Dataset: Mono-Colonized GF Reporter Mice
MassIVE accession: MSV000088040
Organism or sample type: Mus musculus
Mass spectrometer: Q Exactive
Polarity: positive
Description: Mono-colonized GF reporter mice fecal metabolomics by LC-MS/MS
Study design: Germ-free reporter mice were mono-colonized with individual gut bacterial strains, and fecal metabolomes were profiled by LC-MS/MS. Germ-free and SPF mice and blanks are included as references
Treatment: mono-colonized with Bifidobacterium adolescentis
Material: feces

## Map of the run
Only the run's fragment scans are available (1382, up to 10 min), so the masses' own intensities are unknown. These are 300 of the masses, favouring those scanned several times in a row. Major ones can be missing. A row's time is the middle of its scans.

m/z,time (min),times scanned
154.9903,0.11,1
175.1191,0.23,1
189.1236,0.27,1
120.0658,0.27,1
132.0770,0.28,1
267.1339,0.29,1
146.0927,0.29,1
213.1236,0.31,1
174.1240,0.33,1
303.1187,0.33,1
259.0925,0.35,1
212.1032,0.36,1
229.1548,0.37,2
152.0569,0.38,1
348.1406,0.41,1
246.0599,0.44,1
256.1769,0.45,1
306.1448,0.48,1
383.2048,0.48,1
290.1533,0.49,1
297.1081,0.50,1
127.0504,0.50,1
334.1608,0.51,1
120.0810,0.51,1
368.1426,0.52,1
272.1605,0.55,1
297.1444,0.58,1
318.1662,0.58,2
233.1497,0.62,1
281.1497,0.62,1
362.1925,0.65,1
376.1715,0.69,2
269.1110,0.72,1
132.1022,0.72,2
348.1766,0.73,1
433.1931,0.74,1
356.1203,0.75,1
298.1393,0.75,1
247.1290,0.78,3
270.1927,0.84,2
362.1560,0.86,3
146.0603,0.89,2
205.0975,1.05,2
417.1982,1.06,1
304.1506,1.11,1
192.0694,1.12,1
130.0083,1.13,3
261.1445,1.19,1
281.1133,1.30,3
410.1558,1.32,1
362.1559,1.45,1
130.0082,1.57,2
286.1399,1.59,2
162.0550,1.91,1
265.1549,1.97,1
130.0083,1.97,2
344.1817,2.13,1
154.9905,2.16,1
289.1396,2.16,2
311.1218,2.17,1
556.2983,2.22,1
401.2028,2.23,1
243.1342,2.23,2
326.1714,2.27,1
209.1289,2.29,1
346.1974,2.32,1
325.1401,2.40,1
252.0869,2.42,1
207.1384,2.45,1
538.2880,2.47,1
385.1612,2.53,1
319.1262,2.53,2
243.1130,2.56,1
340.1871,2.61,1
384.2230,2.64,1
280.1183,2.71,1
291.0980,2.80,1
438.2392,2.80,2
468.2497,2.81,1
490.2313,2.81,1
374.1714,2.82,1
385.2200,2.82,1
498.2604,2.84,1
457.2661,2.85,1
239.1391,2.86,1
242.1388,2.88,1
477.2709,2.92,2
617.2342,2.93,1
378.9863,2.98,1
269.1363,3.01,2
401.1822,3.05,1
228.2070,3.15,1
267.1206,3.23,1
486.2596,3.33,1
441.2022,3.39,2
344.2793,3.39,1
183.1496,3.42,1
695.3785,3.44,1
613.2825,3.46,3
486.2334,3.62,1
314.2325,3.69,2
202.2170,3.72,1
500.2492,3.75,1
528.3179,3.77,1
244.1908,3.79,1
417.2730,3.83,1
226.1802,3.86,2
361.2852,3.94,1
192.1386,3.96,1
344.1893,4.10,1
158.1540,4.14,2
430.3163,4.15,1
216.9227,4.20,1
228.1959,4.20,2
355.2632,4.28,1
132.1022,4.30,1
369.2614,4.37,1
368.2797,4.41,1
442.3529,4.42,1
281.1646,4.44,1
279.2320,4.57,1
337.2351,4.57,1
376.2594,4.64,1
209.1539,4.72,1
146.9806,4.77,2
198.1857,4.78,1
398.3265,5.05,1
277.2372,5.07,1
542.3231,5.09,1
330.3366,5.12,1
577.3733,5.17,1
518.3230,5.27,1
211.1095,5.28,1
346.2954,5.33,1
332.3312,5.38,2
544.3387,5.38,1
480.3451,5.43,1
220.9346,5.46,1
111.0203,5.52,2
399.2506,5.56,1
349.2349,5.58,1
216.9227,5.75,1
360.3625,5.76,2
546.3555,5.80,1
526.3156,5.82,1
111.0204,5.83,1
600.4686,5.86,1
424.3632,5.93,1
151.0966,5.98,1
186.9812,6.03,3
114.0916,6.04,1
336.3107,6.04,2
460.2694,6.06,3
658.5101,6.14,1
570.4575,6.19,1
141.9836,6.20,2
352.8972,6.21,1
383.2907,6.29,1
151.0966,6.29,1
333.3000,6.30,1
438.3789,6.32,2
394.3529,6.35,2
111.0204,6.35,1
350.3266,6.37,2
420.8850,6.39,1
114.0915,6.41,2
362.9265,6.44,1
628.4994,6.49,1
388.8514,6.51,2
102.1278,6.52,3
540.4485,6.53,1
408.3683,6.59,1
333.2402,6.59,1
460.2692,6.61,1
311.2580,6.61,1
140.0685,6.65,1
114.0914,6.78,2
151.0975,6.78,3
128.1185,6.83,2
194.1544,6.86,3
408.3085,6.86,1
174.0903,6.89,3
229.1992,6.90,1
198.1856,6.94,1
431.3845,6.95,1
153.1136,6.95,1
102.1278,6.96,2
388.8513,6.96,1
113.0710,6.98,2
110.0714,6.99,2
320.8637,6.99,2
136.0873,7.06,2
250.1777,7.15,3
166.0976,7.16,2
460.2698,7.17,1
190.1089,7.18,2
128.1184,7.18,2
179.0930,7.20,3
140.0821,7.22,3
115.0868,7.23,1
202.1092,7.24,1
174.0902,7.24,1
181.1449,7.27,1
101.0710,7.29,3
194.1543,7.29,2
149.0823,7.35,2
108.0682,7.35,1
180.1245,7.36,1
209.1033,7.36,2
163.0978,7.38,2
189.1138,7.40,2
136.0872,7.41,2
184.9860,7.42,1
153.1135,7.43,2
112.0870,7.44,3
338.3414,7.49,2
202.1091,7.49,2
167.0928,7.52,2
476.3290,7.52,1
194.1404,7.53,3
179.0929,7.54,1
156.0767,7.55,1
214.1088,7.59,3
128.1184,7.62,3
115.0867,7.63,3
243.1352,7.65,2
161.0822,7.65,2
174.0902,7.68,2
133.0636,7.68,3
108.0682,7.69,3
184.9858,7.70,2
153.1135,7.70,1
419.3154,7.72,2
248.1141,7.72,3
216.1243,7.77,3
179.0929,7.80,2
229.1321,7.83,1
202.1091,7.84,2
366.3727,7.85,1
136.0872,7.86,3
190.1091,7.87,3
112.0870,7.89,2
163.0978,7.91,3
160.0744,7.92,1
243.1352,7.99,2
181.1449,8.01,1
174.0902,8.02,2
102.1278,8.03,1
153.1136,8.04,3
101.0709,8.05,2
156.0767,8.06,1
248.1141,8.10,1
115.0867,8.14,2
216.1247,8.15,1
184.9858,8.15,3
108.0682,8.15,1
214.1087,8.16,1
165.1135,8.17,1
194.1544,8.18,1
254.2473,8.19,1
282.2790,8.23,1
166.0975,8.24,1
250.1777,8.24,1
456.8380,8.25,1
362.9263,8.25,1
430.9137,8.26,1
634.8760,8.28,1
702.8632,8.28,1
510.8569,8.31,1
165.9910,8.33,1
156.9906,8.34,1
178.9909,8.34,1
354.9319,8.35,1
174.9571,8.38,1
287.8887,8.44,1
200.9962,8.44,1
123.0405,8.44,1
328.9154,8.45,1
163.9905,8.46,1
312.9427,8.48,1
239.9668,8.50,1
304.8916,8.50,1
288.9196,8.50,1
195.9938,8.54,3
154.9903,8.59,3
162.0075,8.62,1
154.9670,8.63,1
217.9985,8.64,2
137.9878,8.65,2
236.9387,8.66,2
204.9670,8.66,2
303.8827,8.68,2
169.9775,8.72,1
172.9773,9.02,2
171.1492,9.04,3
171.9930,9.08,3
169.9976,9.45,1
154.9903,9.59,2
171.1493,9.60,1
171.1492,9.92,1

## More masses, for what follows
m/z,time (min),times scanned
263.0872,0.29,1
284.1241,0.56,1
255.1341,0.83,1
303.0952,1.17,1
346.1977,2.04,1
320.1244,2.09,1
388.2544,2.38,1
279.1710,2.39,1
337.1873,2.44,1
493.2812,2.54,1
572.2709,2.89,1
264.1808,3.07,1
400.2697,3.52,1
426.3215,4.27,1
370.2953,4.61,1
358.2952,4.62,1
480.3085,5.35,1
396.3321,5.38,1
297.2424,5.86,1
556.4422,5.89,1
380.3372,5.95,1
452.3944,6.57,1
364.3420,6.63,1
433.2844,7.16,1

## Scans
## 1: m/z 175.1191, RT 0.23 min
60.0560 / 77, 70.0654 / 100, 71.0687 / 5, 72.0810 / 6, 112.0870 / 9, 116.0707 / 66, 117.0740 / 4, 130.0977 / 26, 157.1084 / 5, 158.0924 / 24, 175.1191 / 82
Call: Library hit: Arginine; C6H14N4O2; [M+H]+; N=C(N)NCCCC(N)C(=O)O. Belongs to Organic acids and derivatives / Carboxylic acids and derivatives.
Peaks:
  m/z 70.0654 C4H8N+
  m/z 72.0810 C4H10N+
  m/z 112.0870 C5H10N3+
  m/z 116.0707 C5H10NO2+
  m/z 130.0977 C5H12N3O+
  m/z 157.1084 C6H13N4O+
  m/z 158.0924 C6H12N3O2+
  m/z 175.1191 C6H15N4O2+ (precursor)

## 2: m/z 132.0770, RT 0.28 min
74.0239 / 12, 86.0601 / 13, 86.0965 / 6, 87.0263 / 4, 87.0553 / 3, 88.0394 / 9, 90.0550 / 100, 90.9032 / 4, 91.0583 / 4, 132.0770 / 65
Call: Likely Creatine, CN(CC(=O)O)C(=N)N (C4H9N3O2, [M+H]+). Class: Carboxylic acids and derivatives.
Peaks:
  m/z 74.0239 C2H4NO2+
  m/z 88.0394 C3H6NO2+
  m/z 90.0550 C3H8NO2+
  m/z 132.0770 C4H10N3O2+ (precursor)
Candidates for C4H9N3O2 [M+H]+, with the chance of each:
  Creatine, CN(CC(=O)O)C(=N)N: 87%
  other: 13%

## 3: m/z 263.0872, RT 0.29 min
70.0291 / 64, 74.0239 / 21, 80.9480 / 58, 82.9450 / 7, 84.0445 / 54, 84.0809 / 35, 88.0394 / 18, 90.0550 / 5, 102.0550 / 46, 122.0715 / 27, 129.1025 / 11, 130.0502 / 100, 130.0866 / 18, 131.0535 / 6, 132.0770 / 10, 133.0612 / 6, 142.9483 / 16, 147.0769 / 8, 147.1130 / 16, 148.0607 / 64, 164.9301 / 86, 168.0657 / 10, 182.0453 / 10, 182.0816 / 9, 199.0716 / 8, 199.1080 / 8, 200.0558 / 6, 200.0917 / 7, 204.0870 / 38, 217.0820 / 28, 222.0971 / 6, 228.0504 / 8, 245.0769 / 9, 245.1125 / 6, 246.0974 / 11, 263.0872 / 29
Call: [M+H]+ of C9H14N2O7; a weak lead is beta-Asp-Glu, NC(CC(=O)NC(CCC(=O)O)C(=O)O)C(=O)O or something close to it.
Peaks:
  m/z 70.0291 C3H4NO+
  m/z 74.0239 C2H4NO2+
  m/z 84.0445 C4H6NO+
  m/z 84.0809 C5H10N+
  m/z 88.0394 C3H6NO2+
  m/z 90.0550 C3H8NO2+
  m/z 102.0550 C4H8NO2+
  m/z 129.1025 C6H13N2O+
  m/z 130.0502 C5H8NO3+
  m/z 130.0866 C6H12NO2+
  m/z 133.0612 C4H9N2O3+
  m/z 147.0769 C5H11N2O3+
  m/z 147.1130 C6H15N2O2+
  m/z 148.0607 C5H10NO4+
  m/z 168.0657 C8H10NO3+
  m/z 182.0453 C8H8NO4+
  m/z 199.0716 C8H11N2O4+
  m/z 200.0558 C8H10NO5+
  m/z 204.0870 C8H14NO5+
  m/z 217.0820 C8H13N2O5+
  m/z 228.0504 C9H10NO6+
  m/z 245.0769 C9H13N2O6+
  m/z 263.0872 C9H15N2O7+ (precursor)
Candidates for C9H14N2O7 [M+H]+, with the chance of each:
  beta-Asp-Glu, NC(CC(=O)NC(CCC(=O)O)C(=O)O)C(=O)O: 20%
  Asp-Glu, NC(CC(=O)O)C(=O)NC(CCC(=O)O)C(=O)O: 11%
  Glutamylaspartate, NC(CCC(=O)NC(CC(=O)O)C(=O)O)C(=O)O: 4%
  other: 65%

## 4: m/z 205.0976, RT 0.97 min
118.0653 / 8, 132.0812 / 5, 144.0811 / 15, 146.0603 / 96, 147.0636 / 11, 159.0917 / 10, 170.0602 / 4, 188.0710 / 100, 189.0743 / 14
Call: [M+H]+ of Tryptophan (C11H12N2O2); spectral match. c1cccc2[nH]cc(CC(N)C(=O)O)c12 Alternative with the same formula: O=C(O)CNCc1c[nH]c2ccccc12. Belongs to Organoheterocyclic compounds / Indoles and derivatives.
Peaks:
  m/z 118.0653 C8H8N+
  m/z 132.0812 C9H10N+
  m/z 144.0811 C10H10N+
  m/z 146.0603 C9H8NO+
  m/z 159.0917 C10H11N2+
  m/z 170.0602 C11H8NO+
  m/z 188.0710 C11H10NO2+

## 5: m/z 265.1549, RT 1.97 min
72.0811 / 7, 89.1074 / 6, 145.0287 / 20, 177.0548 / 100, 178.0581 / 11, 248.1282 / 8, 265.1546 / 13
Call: Level 2: Feruloylputrescine | C14H20N2O3 | [M+H]+ | NCCCCNC(=O)C=Cc1ccc(O)c(OC)c1. Class: Phenylpropanoids and polyketides > Cinnamic acids and derivatives.
Peaks:
  m/z 72.0811 C4H10N+
  m/z 89.1074 C4H13N2+
  m/z 145.0287 C9H5O2+
  m/z 177.0548 C10H9O3+ feruloyl acylium
  m/z 248.1282 C14H18NO3+
  m/z 265.1546 C14H21N2O3+ (precursor)

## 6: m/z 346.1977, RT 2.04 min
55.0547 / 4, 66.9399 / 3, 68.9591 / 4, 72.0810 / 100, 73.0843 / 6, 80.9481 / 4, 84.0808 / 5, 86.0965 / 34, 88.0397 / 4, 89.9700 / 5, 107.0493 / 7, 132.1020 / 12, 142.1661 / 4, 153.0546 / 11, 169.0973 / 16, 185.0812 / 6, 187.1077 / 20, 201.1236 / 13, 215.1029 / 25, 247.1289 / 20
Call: [M+H]+ of C15H27N3O6; a weak lead is Val-Asp-Ile, CCC(C)C(NC(=O)C(CC(=O)O)NC(=O)C(N)C(C)C)C(=O)O or something close to it. Class: Polypeptides.
Peaks:
  m/z 55.0547 C4H7+
  m/z 72.0810 C4H10N+
  m/z 84.0808 C5H10N+
  m/z 86.0965 C5H12N+
  m/z 107.0493 C7H7O+
  m/z 132.1020 C6H14NO2+
  m/z 153.0546 C8H9O3+
  m/z 169.0973 C8H13N2O2+
  m/z 185.0812 C9H13O4+
  m/z 187.1077 C8H15N2O3+
  m/z 201.1236 C9H17N2O3+
  m/z 215.1029 C9H15N2O4+
  m/z 247.1289 C10H19N2O5+
Candidates for C15H27N3O6 [M+H]+, with the chance of each:
  Val-Asp-Ile, CCC(C)C(NC(=O)C(CC(=O)O)NC(=O)C(N)C(C)C)C(=O)O: 15%
  Val-Asp-Leu, CC(C)CC(NC(=O)C(CC(=O)O)NC(=O)C(N)C(C)C)C(=O)O: 6%
  other: 79%

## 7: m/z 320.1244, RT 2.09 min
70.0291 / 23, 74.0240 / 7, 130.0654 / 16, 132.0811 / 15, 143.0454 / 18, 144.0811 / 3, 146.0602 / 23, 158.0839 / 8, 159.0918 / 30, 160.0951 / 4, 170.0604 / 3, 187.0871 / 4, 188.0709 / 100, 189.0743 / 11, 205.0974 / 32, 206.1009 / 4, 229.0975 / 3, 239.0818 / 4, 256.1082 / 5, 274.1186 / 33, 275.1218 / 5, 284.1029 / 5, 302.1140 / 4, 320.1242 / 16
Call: [M+H]+ of C15H17N3O5; a weak lead is NC(CC(=O)NC(Cc1c[nH]c2ccccc12)C(=O)O)C(=O)O or something close to it. Class: Carboxylic acids and derivatives.
Peaks:
  m/z 70.0291 C3H4NO+
  m/z 74.0240 C2H4NO2+
  m/z 130.0654 C9H8N+
  m/z 132.0811 C9H10N+
  m/z 143.0454 C5H7N2O3+
  m/z 146.0602 C9H8NO+
  m/z 159.0918 C10H11N2+
  m/z 188.0709 C11H10NO2+
  m/z 205.0974 C11H13N2O2+
  m/z 256.1082 C14H14N3O2+
  m/z 274.1186 C14H16N3O3+
  m/z 284.1029 C15H14N3O3+
  m/z 320.1242 C15H18N3O5+ (precursor)
Candidates for C15H17N3O5 [M+H]+, with the chance of each:
  NC(CC(=O)NC(Cc1c[nH]c2ccccc12)C(=O)O)C(=O)O: 40%
  aspartyltryptophan, NC(CC(=O)O)C(=O)NC(Cc1c[nH]c2ccccc12)C(=O)O: 21%
  other: 39%

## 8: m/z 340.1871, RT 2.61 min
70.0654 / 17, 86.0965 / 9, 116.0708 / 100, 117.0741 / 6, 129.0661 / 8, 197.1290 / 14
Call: [M+H]+ of C16H25N3O5; a weak lead is CCC(C)C(NC(=O)C1CCC(=O)N1)C(=O)N1CCCC1C(=O)O or something close to it.
Peaks:
  m/z 70.0654 C4H8N+
  m/z 86.0965 C5H12N+
  m/z 116.0708 C5H10NO2+
  m/z 129.0661 C5H9N2O2+
  m/z 197.1290 C10H17N2O2+

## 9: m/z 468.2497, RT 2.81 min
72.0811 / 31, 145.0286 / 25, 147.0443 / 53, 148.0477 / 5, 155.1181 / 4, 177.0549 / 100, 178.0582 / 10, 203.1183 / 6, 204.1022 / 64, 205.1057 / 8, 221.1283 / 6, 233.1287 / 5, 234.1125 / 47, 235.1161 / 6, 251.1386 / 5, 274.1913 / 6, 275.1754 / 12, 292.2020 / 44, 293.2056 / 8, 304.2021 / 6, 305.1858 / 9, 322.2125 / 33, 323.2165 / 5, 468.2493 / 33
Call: [M+H]+ of C26H33N3O5; a weak lead is COc1cc(C=CC(=O)NCCCCN(CCCN)C(=O)C=Cc2ccc(O)cc2)ccc1O or something close to it. Class: Cinnamic acids and derivatives.
Peaks:
  m/z 72.0811 C4H10N+
  m/z 145.0286 C9H5O2+
  m/z 147.0443 C9H7O2+
  m/z 155.1181 C8H15N2O+
  m/z 177.0549 C10H9O3+
  m/z 203.1183 C12H15N2O+
  m/z 204.1022 C12H14NO2+
  m/z 221.1283 C12H17N2O2+
  m/z 233.1287 C13H17N2O2+
  m/z 234.1125 C13H16NO3+
  m/z 251.1386 C13H19N2O3+
  m/z 274.1913 C16H24N3O+
  m/z 275.1754 C16H23N2O2+
  m/z 292.2020 C16H26N3O2+
  m/z 304.2021 C17H26N3O2+
  m/z 305.1858 C17H25N2O3+
  m/z 322.2125 C17H28N3O3+
  m/z 468.2493 C26H34N3O5+ (precursor)
Candidates for C26H33N3O5 [M+H]+, with the chance of each:
  COc1cc(C=CC(=O)NCCCCN(CCCN)C(=O)C=Cc2ccc(O)cc2)ccc1O: 12%
  COc1cc(C=CC(=O)NCCCCNCCCNC(=O)C=Cc2ccc(O)cc2)ccc1O: 11%
  COc1cc(C=CC(=O)N(CCCCN)CCCNC(=O)C=Cc2ccc(O)cc2)ccc1O: 10%
  COc1cc(C=CC(=O)NCCCNCCCCNC(=O)C=Cc2ccc(O)cc2)ccc1O: 5%
  other: 62%

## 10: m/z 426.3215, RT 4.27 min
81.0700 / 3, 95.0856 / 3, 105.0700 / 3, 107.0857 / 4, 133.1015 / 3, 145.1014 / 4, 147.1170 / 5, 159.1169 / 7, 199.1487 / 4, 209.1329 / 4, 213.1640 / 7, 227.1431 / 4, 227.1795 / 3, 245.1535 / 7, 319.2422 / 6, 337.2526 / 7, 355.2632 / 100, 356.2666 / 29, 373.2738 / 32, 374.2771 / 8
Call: Neutral formula C24H40O5 ([M+NH4]+); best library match cholic acid, SMILES C12C(O)CC3CC(O)CCC3(C)C1CC(O)C1(C)C(C(C)CCC(=O)O)CCC21. Compound class: Steroids and steroid derivatives.
Peaks:
  m/z 81.0700 C6H9+
  m/z 95.0856 C7H11+
  m/z 105.0700 C8H9+
  m/z 107.0857 C8H11+
  m/z 133.1015 C10H13+
  m/z 145.1014 C11H13+
  m/z 147.1170 C11H15+
  m/z 159.1169 C12H15+
  m/z 199.1487 C15H19+
  m/z 209.1329 C16H17+
  m/z 213.1640 C16H21+
  m/z 227.1431 C16H19O+
  m/z 227.1795 C17H23+
  m/z 337.2526 C24H33O+
  m/z 355.2632 C24H35O2+
  m/z 373.2738 C24H37O3+

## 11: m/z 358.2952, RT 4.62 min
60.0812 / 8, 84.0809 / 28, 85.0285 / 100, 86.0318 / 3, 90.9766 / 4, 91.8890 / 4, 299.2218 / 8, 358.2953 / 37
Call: [M+H]+ of CAR 13:0, C20H39NO4 (rule-based lipid annotation). Branching and the place of the chain on the backbone are not determined.
Peaks:
  m/z 60.0812 C3H10N+
  m/z 84.0809 C5H10N+
  m/z 85.0285 C4H5O2+
  m/z 299.2218 C17H31O4+
  m/z 358.2953 C20H40NO4+ (precursor)

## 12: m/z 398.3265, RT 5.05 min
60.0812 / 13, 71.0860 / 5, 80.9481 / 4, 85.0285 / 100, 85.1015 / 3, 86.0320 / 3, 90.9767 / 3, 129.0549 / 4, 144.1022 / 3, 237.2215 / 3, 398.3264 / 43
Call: Lipid: CAR 16:1 (C23H43NO4, [M+H]+). Double-bond position and branching are not determined.
Peaks:
  m/z 60.0812 C3H10N+
  m/z 71.0860 C5H11+
  m/z 85.0285 C4H5O2+
  m/z 129.0549 C6H9O3+
  m/z 398.3264 C23H44NO4+ (precursor)

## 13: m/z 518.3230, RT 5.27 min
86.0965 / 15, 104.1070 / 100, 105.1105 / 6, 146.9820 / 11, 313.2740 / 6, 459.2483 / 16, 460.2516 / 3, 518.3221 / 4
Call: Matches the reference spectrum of LPC 16:0: C24H50NO7P, ion [M+Na]+. Class: lysophosphatidylcholine.
Peaks:
  m/z 86.0965 C5H12N+
  m/z 104.1070 C5H14NO+
  m/z 146.9820 C2H5NaO4P+
  m/z 313.2740 C19H37O3+
  m/z 459.2483 C21H41NaO7P+
  m/z 518.3221 C24H50NNaO7P+ (precursor)

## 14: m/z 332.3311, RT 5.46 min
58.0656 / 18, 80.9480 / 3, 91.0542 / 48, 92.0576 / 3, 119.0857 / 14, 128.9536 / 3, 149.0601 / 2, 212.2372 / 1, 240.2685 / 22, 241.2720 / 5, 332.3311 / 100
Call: Benzyl-dimethyl-tetradecylammonium, CCCCCCCCCCCCCC[N+](C)(C)Cc1ccccc1 or a close isomer (C23H42N, [M]+). Class: Benzene and substituted derivatives.
Peaks:
  m/z 58.0656 C3H8N+
  m/z 91.0542 C7H7+
  m/z 119.0857 C9H11+
  m/z 240.2685 C16H34N+
  m/z 332.3311 C23H42N+ (precursor)

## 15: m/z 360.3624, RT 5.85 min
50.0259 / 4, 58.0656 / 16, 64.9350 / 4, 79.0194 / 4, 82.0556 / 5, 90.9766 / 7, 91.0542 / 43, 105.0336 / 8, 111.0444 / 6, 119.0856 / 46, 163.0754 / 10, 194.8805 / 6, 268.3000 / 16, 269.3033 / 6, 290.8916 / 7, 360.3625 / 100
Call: Cetalkonium, CCCCCCCCCCCCCCCC[N+](C)(C)Cc1ccccc1 or a close isomer (C25H46N, [M]+). Class: Benzene and substituted derivatives.
Peaks:
  m/z 58.0656 C3H8N+
  m/z 91.0542 C7H7+
  m/z 119.0856 C9H11+
  m/z 268.3000 C18H38N+
  m/z 360.3625 C25H46N+ (precursor)

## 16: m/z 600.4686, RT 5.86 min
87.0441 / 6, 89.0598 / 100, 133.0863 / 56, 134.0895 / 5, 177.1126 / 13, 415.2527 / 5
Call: Likely Polidocanol, CCCCCCCCCCCCOCCOCCOCCOCCOCCOCCOCCOCCOCCO or a close isomer (C30H62O10, [M+NH4]+). Class: Organooxygen compounds.
Peaks:
  m/z 87.0441 C4H7O2+
  m/z 89.0598 C4H9O2+
  m/z 133.0863 C6H13O3+
  m/z 177.1126 C8H17O4+
  m/z 415.2527 C18H39O10+

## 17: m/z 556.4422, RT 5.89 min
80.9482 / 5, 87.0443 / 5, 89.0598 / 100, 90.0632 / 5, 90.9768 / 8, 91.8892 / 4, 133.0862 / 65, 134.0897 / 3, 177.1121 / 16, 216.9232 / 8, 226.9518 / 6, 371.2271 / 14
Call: Likely Octaethylene glycol monododecyl ether, CCCCCCCCCCCCOCCOCCOCCOCCOCCOCCOCCOCCO or a close isomer (C28H58O9, [M+NH4]+). Class: Organooxygen compounds.
Peaks:
  m/z 87.0443 C4H7O2+
  m/z 89.0598 C4H9O2+
  m/z 133.0862 C6H13O3+
  m/z 177.1121 C8H17O4+
  m/z 371.2271 C16H35O9+

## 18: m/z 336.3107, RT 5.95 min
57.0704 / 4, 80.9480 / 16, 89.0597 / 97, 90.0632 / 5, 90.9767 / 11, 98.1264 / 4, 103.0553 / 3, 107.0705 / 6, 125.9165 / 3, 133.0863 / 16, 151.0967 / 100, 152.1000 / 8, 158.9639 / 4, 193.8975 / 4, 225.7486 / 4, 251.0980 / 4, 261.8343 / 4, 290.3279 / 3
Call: Likely Triethylene Glycol Monododecyl Ether, CCCCCCCCCCCCOCCOCCOCCO or a close isomer (C18H38O4, [M+NH4]+). Class: Organooxygen compounds.
Peaks:
  m/z 107.0705 C4H11O3+
  m/z 151.0967 C6H15O4+

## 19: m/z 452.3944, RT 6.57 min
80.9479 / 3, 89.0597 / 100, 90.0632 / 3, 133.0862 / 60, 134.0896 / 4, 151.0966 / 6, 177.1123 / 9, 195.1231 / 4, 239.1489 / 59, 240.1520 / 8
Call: Likely CCCCCCCCCCCCCCOCCOCCOCCOCCOCCO or a close isomer (C24H50O6, [M+NH4]+). Class: Organooxygen compounds.
Peaks:
  m/z 151.0966 C6H15O4+
  m/z 195.1231 C8H19O5+
  m/z 239.1489 C10H23O6+

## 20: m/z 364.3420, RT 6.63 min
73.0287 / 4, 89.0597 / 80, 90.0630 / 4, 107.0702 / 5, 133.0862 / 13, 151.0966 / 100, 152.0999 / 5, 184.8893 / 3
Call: [M+NH4]+ of C20H42O4; a weak lead is 2-[2-(2-tetradecoxyethoxy)ethoxy]ethanol, CCCCCCCCCCCCCCOCCOCCOCCO or something close to it. Class: Organooxygen compounds.
Peaks:
  m/z 107.0702 C4H11O3+
  m/z 151.0966 C6H15O4+

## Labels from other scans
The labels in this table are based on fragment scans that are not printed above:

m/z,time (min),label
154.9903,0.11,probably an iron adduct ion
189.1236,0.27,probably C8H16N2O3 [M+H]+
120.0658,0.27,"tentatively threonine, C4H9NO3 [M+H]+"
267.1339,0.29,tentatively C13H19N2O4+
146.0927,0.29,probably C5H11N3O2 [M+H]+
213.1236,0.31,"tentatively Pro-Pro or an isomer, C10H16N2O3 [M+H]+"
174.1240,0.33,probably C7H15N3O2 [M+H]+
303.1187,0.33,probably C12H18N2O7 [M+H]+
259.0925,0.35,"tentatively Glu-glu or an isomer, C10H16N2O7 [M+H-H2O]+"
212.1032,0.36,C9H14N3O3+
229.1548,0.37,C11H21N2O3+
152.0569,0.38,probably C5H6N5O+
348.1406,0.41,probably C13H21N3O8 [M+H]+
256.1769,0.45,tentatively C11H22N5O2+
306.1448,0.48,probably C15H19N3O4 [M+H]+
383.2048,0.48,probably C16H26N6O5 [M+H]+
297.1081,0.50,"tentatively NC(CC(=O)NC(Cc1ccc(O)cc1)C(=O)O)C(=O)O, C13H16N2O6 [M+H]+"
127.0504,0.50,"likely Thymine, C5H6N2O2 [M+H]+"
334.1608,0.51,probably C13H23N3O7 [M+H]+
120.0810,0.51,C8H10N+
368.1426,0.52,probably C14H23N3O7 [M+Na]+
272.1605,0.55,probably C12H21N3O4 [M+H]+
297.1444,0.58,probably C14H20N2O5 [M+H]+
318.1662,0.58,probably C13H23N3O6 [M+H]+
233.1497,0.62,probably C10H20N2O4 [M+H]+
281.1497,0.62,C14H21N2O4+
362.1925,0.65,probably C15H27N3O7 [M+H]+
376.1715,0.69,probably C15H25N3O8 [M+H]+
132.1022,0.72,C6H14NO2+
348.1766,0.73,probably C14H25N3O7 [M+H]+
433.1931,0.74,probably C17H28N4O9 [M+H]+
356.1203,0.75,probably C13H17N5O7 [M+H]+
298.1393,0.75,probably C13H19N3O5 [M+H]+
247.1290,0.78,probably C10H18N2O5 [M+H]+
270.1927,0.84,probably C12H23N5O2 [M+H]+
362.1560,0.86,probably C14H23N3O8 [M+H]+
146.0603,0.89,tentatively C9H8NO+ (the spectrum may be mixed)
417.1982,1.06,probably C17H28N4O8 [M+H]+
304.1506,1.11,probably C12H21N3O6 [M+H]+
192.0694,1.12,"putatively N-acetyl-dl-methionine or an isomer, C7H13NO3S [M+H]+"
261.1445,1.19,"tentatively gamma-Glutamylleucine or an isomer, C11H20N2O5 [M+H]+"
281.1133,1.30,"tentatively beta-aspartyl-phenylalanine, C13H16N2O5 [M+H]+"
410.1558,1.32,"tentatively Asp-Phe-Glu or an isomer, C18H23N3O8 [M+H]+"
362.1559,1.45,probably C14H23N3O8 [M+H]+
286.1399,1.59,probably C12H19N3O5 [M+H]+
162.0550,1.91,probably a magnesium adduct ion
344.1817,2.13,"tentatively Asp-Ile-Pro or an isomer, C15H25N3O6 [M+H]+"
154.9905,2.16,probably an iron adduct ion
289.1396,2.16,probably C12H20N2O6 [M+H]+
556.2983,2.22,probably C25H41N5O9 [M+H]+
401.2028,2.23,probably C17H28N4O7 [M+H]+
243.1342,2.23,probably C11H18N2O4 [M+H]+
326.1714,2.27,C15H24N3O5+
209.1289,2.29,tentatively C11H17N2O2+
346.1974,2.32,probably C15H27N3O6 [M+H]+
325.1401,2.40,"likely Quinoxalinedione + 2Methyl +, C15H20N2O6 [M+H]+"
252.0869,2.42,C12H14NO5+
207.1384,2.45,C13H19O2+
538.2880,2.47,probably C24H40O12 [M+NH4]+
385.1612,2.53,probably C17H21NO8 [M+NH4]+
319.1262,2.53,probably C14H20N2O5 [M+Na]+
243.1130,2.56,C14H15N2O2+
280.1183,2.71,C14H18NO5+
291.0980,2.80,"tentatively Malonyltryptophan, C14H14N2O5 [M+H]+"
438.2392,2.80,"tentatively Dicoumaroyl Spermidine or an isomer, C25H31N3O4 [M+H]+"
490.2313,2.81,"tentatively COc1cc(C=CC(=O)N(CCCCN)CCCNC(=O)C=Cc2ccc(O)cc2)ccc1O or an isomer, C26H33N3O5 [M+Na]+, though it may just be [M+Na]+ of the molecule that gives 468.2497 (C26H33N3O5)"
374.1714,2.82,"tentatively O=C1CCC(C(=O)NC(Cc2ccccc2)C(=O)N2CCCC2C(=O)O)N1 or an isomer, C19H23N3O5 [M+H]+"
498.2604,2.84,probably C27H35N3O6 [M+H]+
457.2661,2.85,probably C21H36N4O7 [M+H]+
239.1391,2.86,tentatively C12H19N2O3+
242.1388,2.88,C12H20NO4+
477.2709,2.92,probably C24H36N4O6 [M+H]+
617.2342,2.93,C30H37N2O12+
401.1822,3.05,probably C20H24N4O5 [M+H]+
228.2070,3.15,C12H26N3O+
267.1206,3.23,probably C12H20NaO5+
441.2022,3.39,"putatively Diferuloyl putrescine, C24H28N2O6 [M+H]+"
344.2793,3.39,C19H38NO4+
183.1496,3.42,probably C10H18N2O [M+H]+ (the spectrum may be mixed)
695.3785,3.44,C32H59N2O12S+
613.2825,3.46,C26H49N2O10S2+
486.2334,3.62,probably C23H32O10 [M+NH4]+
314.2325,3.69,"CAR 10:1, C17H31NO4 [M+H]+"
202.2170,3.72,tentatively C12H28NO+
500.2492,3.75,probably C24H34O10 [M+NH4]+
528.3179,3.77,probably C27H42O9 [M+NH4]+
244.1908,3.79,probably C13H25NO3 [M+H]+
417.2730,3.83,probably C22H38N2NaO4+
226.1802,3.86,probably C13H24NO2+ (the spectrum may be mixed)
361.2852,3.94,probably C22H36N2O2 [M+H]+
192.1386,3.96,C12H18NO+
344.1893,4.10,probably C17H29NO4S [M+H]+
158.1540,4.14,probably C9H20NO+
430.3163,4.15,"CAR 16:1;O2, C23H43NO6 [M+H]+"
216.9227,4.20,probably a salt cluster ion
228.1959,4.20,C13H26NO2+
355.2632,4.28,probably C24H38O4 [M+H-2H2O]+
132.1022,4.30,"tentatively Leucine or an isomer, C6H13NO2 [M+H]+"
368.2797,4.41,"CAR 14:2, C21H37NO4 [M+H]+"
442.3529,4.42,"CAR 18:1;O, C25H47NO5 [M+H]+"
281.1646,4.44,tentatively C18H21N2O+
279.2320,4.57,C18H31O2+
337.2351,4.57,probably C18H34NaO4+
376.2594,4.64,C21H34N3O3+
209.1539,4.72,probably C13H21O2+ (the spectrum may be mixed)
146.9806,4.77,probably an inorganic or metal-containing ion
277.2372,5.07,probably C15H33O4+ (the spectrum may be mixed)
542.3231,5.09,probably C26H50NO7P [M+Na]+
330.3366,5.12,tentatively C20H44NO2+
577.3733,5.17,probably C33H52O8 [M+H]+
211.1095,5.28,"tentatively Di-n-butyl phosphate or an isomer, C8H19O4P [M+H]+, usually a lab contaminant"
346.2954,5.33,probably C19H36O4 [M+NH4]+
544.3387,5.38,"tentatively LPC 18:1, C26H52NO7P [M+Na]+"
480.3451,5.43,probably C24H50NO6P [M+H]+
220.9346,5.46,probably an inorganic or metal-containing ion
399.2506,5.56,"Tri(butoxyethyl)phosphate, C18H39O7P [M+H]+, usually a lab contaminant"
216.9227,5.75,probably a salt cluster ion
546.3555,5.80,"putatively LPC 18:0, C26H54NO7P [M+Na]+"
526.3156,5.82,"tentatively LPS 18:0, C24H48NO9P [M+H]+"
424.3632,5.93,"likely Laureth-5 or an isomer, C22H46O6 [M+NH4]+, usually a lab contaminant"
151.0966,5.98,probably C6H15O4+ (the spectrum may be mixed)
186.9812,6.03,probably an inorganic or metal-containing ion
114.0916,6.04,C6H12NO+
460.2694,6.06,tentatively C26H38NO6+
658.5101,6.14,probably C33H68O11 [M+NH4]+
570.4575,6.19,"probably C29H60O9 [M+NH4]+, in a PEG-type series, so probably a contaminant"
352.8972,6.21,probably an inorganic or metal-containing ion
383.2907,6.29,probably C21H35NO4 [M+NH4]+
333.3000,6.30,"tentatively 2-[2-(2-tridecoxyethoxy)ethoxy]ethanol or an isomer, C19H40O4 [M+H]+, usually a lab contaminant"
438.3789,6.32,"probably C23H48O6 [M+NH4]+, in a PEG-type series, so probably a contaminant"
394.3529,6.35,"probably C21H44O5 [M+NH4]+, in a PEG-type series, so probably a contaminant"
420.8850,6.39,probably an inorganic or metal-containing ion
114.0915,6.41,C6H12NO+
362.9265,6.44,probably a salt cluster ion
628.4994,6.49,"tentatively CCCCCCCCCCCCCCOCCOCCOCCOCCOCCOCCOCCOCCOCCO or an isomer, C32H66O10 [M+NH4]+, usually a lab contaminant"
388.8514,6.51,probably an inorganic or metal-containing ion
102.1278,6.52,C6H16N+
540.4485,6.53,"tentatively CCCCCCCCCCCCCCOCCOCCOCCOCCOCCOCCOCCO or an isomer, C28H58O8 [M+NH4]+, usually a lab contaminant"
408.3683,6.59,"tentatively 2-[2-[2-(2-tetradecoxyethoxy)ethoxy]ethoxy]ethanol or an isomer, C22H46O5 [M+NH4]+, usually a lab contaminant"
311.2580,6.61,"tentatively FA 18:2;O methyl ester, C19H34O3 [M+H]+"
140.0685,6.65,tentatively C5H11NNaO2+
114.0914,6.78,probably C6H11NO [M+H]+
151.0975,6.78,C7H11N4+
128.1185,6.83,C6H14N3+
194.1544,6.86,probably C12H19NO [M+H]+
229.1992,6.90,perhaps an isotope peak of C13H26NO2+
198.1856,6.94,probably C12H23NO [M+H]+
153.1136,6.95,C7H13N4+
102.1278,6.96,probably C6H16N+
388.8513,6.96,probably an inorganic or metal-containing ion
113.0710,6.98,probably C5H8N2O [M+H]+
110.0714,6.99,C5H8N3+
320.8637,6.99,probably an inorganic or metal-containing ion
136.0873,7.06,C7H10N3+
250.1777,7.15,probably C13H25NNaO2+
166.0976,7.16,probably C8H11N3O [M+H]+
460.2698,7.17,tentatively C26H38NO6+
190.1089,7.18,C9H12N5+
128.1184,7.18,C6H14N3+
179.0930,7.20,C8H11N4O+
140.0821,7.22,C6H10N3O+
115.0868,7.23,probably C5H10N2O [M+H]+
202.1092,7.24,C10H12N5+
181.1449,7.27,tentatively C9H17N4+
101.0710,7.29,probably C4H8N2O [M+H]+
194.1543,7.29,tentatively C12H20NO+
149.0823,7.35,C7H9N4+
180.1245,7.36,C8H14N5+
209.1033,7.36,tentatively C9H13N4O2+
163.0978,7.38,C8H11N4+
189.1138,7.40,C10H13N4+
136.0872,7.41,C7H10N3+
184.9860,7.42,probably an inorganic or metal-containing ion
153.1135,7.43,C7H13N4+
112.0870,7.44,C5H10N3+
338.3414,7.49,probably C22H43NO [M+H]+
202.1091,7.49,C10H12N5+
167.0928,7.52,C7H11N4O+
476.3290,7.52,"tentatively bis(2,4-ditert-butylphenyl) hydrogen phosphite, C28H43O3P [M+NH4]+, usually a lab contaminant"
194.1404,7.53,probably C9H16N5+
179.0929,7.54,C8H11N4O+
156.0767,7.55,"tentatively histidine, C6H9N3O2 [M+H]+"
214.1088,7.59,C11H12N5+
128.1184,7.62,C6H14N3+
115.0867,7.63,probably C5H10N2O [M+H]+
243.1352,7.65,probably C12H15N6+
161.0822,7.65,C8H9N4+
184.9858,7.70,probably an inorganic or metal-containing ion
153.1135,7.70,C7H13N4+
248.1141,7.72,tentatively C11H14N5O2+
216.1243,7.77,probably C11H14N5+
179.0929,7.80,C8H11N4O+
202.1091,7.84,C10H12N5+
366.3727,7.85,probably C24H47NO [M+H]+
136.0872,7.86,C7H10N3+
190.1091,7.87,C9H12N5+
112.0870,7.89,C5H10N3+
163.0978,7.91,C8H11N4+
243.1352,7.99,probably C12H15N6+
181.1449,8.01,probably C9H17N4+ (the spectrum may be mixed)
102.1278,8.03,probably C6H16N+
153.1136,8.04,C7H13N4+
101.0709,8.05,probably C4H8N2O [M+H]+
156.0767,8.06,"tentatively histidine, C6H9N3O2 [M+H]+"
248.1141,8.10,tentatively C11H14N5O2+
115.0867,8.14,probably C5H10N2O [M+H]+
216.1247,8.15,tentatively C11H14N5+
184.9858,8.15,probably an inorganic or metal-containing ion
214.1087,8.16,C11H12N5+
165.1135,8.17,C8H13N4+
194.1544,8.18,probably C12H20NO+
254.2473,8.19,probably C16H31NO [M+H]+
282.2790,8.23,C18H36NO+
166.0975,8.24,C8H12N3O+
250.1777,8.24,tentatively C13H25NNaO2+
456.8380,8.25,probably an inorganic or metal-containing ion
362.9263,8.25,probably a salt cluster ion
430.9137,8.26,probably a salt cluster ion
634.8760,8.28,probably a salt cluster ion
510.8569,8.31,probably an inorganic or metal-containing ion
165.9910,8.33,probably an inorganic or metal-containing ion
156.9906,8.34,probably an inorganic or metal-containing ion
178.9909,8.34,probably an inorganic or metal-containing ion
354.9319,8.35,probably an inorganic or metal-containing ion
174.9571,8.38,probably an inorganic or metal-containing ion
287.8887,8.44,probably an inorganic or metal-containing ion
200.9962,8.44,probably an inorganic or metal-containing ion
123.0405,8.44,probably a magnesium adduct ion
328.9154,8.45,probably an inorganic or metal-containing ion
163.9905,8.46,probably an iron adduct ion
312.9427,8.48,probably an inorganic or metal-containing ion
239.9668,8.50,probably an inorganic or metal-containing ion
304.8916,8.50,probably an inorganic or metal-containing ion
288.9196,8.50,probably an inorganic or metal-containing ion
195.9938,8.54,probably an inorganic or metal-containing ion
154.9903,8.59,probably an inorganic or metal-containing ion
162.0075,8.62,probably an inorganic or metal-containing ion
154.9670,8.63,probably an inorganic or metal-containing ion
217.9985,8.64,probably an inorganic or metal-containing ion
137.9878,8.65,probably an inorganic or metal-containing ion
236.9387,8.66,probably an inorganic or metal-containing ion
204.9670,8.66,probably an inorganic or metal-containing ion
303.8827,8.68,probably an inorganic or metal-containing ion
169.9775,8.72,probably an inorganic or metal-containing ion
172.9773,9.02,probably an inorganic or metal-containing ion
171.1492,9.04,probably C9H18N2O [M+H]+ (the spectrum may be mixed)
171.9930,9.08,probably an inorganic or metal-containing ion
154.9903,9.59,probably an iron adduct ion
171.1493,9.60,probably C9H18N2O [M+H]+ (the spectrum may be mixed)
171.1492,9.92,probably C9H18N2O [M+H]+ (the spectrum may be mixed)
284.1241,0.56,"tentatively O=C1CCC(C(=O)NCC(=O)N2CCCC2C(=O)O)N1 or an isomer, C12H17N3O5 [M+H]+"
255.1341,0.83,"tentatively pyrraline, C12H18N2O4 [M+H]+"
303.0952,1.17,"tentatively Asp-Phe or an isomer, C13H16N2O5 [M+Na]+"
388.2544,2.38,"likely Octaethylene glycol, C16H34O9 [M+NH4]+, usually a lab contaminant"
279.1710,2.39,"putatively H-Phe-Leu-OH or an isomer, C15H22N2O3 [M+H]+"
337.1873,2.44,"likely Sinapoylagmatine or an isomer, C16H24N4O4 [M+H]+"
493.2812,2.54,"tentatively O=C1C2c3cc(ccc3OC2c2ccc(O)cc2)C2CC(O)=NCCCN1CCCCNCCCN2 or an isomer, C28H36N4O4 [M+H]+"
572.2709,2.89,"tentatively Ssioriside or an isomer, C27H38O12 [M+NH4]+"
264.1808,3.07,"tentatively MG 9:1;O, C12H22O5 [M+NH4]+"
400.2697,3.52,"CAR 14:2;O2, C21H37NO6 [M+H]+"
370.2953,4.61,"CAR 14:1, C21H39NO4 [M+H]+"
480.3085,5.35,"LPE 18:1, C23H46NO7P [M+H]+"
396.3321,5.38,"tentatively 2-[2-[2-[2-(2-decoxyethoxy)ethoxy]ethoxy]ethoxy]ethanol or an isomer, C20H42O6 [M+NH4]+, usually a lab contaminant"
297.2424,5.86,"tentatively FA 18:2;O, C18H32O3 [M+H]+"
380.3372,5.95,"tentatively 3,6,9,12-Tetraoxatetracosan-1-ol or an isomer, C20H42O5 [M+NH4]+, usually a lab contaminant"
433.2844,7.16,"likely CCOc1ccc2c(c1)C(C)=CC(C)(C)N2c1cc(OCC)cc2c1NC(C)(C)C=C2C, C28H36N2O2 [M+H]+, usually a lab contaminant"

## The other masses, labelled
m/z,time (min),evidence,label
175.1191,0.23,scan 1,"putatively Arginine, C6H14N4O2 [M+H]+"
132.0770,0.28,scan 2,"likely Creatine, C4H9N3O2 [M+H]+"
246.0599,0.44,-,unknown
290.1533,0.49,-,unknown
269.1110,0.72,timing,probably [M+Na]+ of the molecule that gives 247.1290 (C10H18N2O5)
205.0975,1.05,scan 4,"putatively Tryptophan or an isomer, C11H12N2O2 [M+H]+"
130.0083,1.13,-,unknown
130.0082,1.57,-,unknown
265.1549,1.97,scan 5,"putatively Feruloylputrescine, C14H20N2O3 [M+H]+"
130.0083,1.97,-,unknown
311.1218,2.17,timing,probably [M+Na]+ of the molecule that gives 289.1396 (C12H20N2O6)
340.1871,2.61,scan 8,"tentatively CCC(C)C(NC(=O)C1CCC(=O)N1)C(=O)N1CCCC1C(=O)O or an isomer, C16H25N3O5 [M+H]+"
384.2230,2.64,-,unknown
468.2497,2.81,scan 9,"tentatively COc1cc(C=CC(=O)NCCCCN(CCCN)C(=O)C=Cc2ccc(O)cc2)ccc1O or an isomer, C26H33N3O5 [M+H]+"
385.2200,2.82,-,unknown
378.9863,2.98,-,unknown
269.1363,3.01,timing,probably [M+Na]+ of the molecule that gives 264.1808 (tentatively MG 9:1;O)
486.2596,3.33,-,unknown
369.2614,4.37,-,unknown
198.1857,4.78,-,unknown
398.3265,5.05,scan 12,"CAR 16:1, C23H43NO4 [M+H]+"
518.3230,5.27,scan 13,"putatively LPC 16:0, C24H50NO7P [M+Na]+"
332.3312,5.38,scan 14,"Benzyl-dimethyl-tetradecylammonium or an isomer, C23H42N [M]+, usually a lab contaminant"
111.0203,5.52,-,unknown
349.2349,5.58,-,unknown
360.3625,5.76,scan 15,"Cetalkonium or an isomer, C25H46N [M]+, usually a lab contaminant"
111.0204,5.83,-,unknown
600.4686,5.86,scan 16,"likely Polidocanol or an isomer, C30H62O10 [M+NH4]+, usually a lab contaminant"
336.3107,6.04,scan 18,"likely Triethylene Glycol Monododecyl Ether or an isomer, C18H38O4 [M+NH4]+, usually a lab contaminant"
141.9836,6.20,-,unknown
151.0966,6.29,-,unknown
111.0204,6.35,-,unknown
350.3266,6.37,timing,"probably [M+NH4]+ of the molecule that gives 333.3000 (tentatively 2-[2-(2-tridecoxyethoxy)ethoxy]ethanol or an isomer), usually a lab contaminant"
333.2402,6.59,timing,probably [M+Na]+ of the molecule that gives 311.2580 (tentatively FA 18:2;O methyl ester)
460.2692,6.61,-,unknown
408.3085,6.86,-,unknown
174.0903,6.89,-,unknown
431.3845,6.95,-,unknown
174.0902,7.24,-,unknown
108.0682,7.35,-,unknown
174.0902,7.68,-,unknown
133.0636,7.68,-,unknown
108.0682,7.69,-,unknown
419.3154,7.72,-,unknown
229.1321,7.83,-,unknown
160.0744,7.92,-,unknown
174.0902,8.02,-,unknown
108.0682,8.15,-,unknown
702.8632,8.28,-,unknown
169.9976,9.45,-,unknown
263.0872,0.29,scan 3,"tentatively beta-Asp-Glu or an isomer, C9H14N2O7 [M+H]+"
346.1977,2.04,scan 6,"tentatively Val-Asp-Ile or an isomer, C15H27N3O6 [M+H]+"
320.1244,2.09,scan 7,"tentatively NC(CC(=O)NC(Cc1c[nH]c2ccccc12)C(=O)O)C(=O)O or an isomer, C15H17N3O5 [M+H]+"
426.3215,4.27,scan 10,"putatively cholic acid, C24H40O5 [M+NH4]+"
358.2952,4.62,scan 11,"CAR 13:0, C20H39NO4 [M+H]+"
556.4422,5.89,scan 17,"likely Octaethylene glycol monododecyl ether or an isomer, C28H58O9 [M+NH4]+, usually a lab contaminant"
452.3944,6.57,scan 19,"likely CCCCCCCCCCCCCCOCCOCCOCCOCCOCCO or an isomer, C24H50O6 [M+NH4]+, usually a lab contaminant"
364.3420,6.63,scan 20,"tentatively 2-[2-(2-tetradecoxyethoxy)ethoxy]ethanol or an isomer, C20H42O4 [M+NH4]+, usually a lab contaminant"

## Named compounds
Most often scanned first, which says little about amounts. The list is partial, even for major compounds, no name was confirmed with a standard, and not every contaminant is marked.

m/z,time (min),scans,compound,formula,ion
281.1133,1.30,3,tentatively beta-aspartyl-phenylalanine,C13H16N2O5,[M+H]+
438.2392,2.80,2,tentatively Dicoumaroyl Spermidine or an isomer,C25H31N3O4,[M+H]+
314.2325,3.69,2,CAR 10:1,C17H31NO4,[M+H]+
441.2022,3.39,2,putatively Diferuloyl putrescine,C24H28N2O6,[M+H]+
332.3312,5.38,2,"Benzyl-dimethyl-tetradecylammonium or an isomer, usually a lab contaminant",C23H42N,[M]+
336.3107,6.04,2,"likely Triethylene Glycol Monododecyl Ether or an isomer, usually a lab contaminant",C18H38O4,[M+NH4]+
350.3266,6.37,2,"tentatively 2-[2-(2-tridecoxyethoxy)ethoxy]ethanol or an isomer, usually a lab contaminant",C19H40O4,probably [M+NH4]+
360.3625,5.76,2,"Cetalkonium or an isomer, usually a lab contaminant",C25H46N,[M]+
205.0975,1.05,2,putatively Tryptophan or an isomer,C11H12N2O2,[M+H]+
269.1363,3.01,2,tentatively MG 9:1;O,C12H22O5,probably [M+Na]+
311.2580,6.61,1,tentatively FA 18:2;O methyl ester,C19H34O3,[M+H]+
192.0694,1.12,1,putatively N-acetyl-dl-methionine or an isomer,C7H13NO3S,[M+H]+
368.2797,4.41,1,CAR 14:2,C21H37NO4,[M+H]+
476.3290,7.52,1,"tentatively bis(2,4-ditert-butylphenyl) hydrogen phosphite, usually a lab contaminant",C28H43O3P,[M+NH4]+
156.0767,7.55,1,tentatively histidine,C6H9N3O2,[M+H]+
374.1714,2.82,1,tentatively O=C1CCC(C(=O)NC(Cc2ccccc2)C(=O)N2CCCC2C(=O)O)N1 or an isomer,C19H23N3O5,[M+H]+
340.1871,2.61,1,tentatively CCC(C)C(NC(=O)C1CCC(=O)N1)C(=O)N1CCCC1C(=O)O or an isomer,C16H25N3O5,[M+H]+
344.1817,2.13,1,tentatively Asp-Ile-Pro or an isomer,C15H25N3O6,[M+H]+
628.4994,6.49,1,"tentatively CCCCCCCCCCCCCCOCCOCCOCCOCCOCCOCCOCCOCCOCCO or an isomer, usually a lab contaminant",C32H66O10,[M+NH4]+
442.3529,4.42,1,CAR 18:1;O,C25H47NO5,[M+H]+
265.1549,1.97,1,putatively Feruloylputrescine,C14H20N2O3,[M+H]+
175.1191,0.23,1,putatively Arginine,C6H14N4O2,[M+H]+
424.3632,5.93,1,"likely Laureth-5 or an isomer, usually a lab contaminant",C22H46O6,[M+NH4]+
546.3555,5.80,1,putatively LPC 18:0,C26H54NO7P,[M+Na]+
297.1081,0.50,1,tentatively NC(CC(=O)NC(Cc1ccc(O)cc1)C(=O)O)C(=O)O,C13H16N2O6,[M+H]+
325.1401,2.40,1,likely Quinoxalinedione + 2Methyl +,C15H20N2O6,[M+H]+
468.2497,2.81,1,tentatively COc1cc(C=CC(=O)NCCCCN(CCCN)C(=O)C=Cc2ccc(O)cc2)ccc1O or an isomer,C26H33N3O5,[M+H]+
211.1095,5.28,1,"tentatively Di-n-butyl phosphate or an isomer, usually a lab contaminant",C8H19O4P,[M+H]+
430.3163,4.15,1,CAR 16:1;O2,C23H43NO6,[M+H]+
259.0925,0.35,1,tentatively Glu-glu or an isomer,C10H16N2O7,[M+H-H2O]+
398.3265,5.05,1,CAR 16:1,C23H43NO4,[M+H]+
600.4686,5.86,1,"likely Polidocanol or an isomer, usually a lab contaminant",C30H62O10,[M+NH4]+
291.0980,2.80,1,tentatively Malonyltryptophan,C14H14N2O5,[M+H]+
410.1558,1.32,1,tentatively Asp-Phe-Glu or an isomer,C18H23N3O8,[M+H]+
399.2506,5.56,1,"Tri(butoxyethyl)phosphate, usually a lab contaminant",C18H39O7P,[M+H]+
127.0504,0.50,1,likely Thymine,C5H6N2O2,[M+H]+
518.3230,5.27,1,putatively LPC 16:0,C24H50NO7P,[M+Na]+
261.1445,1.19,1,tentatively gamma-Glutamylleucine or an isomer,C11H20N2O5,[M+H]+
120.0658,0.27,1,tentatively threonine,C4H9NO3,[M+H]+
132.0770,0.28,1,likely Creatine,C4H9N3O2,[M+H]+
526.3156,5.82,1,tentatively LPS 18:0,C24H48NO9P,[M+H]+
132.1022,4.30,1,tentatively Leucine or an isomer,C6H13NO2,[M+H]+
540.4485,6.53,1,"tentatively CCCCCCCCCCCCCCOCCOCCOCCOCCOCCOCCOCCO or an isomer, usually a lab contaminant",C28H58O8,[M+NH4]+
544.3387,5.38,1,tentatively LPC 18:1,C26H52NO7P,[M+Na]+
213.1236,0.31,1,tentatively Pro-Pro or an isomer,C10H16N2O3,[M+H]+
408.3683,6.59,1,"tentatively 2-[2-[2-(2-tetradecoxyethoxy)ethoxy]ethoxy]ethanol or an isomer, usually a lab contaminant",C22H46O5,[M+NH4]+
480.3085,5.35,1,LPE 18:1,C23H46NO7P,[M+H]+
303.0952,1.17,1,tentatively Asp-Phe or an isomer,C13H16N2O5,[M+Na]+
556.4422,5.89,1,"likely Octaethylene glycol monododecyl ether or an isomer, usually a lab contaminant",C28H58O9,[M+NH4]+
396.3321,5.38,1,"tentatively 2-[2-[2-[2-(2-decoxyethoxy)ethoxy]ethoxy]ethoxy]ethanol or an isomer, usually a lab contaminant",C20H42O6,[M+NH4]+
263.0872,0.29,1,tentatively beta-Asp-Glu or an isomer,C9H14N2O7,[M+H]+
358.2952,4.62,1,CAR 13:0,C20H39NO4,[M+H]+
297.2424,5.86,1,tentatively FA 18:2;O,C18H32O3,[M+H]+
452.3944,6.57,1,"likely CCCCCCCCCCCCCCOCCOCCOCCOCCOCCO or an isomer, usually a lab contaminant",C24H50O6,[M+NH4]+
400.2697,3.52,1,CAR 14:2;O2,C21H37NO6,[M+H]+
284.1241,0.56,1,tentatively O=C1CCC(C(=O)NCC(=O)N2CCCC2C(=O)O)N1 or an isomer,C12H17N3O5,[M+H]+
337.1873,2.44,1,likely Sinapoylagmatine or an isomer,C16H24N4O4,[M+H]+
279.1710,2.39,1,putatively H-Phe-Leu-OH or an isomer,C15H22N2O3,[M+H]+
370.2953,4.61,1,CAR 14:1,C21H39NO4,[M+H]+
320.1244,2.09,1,tentatively NC(CC(=O)NC(Cc1c[nH]c2ccccc12)C(=O)O)C(=O)O or an isomer,C15H17N3O5,[M+H]+
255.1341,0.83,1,tentatively pyrraline,C12H18N2O4,[M+H]+
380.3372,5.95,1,"tentatively 3,6,9,12-Tetraoxatetracosan-1-ol or an isomer, usually a lab contaminant",C20H42O5,[M+NH4]+
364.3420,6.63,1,"tentatively 2-[2-(2-tetradecoxyethoxy)ethoxy]ethanol or an isomer, usually a lab contaminant",C20H42O4,[M+NH4]+
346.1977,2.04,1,tentatively Val-Asp-Ile or an isomer,C15H27N3O6,[M+H]+
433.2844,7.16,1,"likely CCOc1ccc2c(c1)C(C)=CC(C)(C)N2c1cc(OCC)cc2c1NC(C)(C)C=C2C, usually a lab contaminant",C28H36N2O2,[M+H]+
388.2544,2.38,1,"likely Octaethylene glycol, usually a lab contaminant",C16H34O9,[M+NH4]+
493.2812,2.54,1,tentatively O=C1C2c3cc(ccc3OC2c2ccc(O)cc2)C2CC(O)=NCCCN1CCCCNCCCN2 or an isomer,C28H36N4O4,[M+H]+
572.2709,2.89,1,tentatively Ssioriside or an isomer,C27H38O12,[M+NH4]+
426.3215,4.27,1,putatively cholic acid,C24H40O5,[M+NH4]+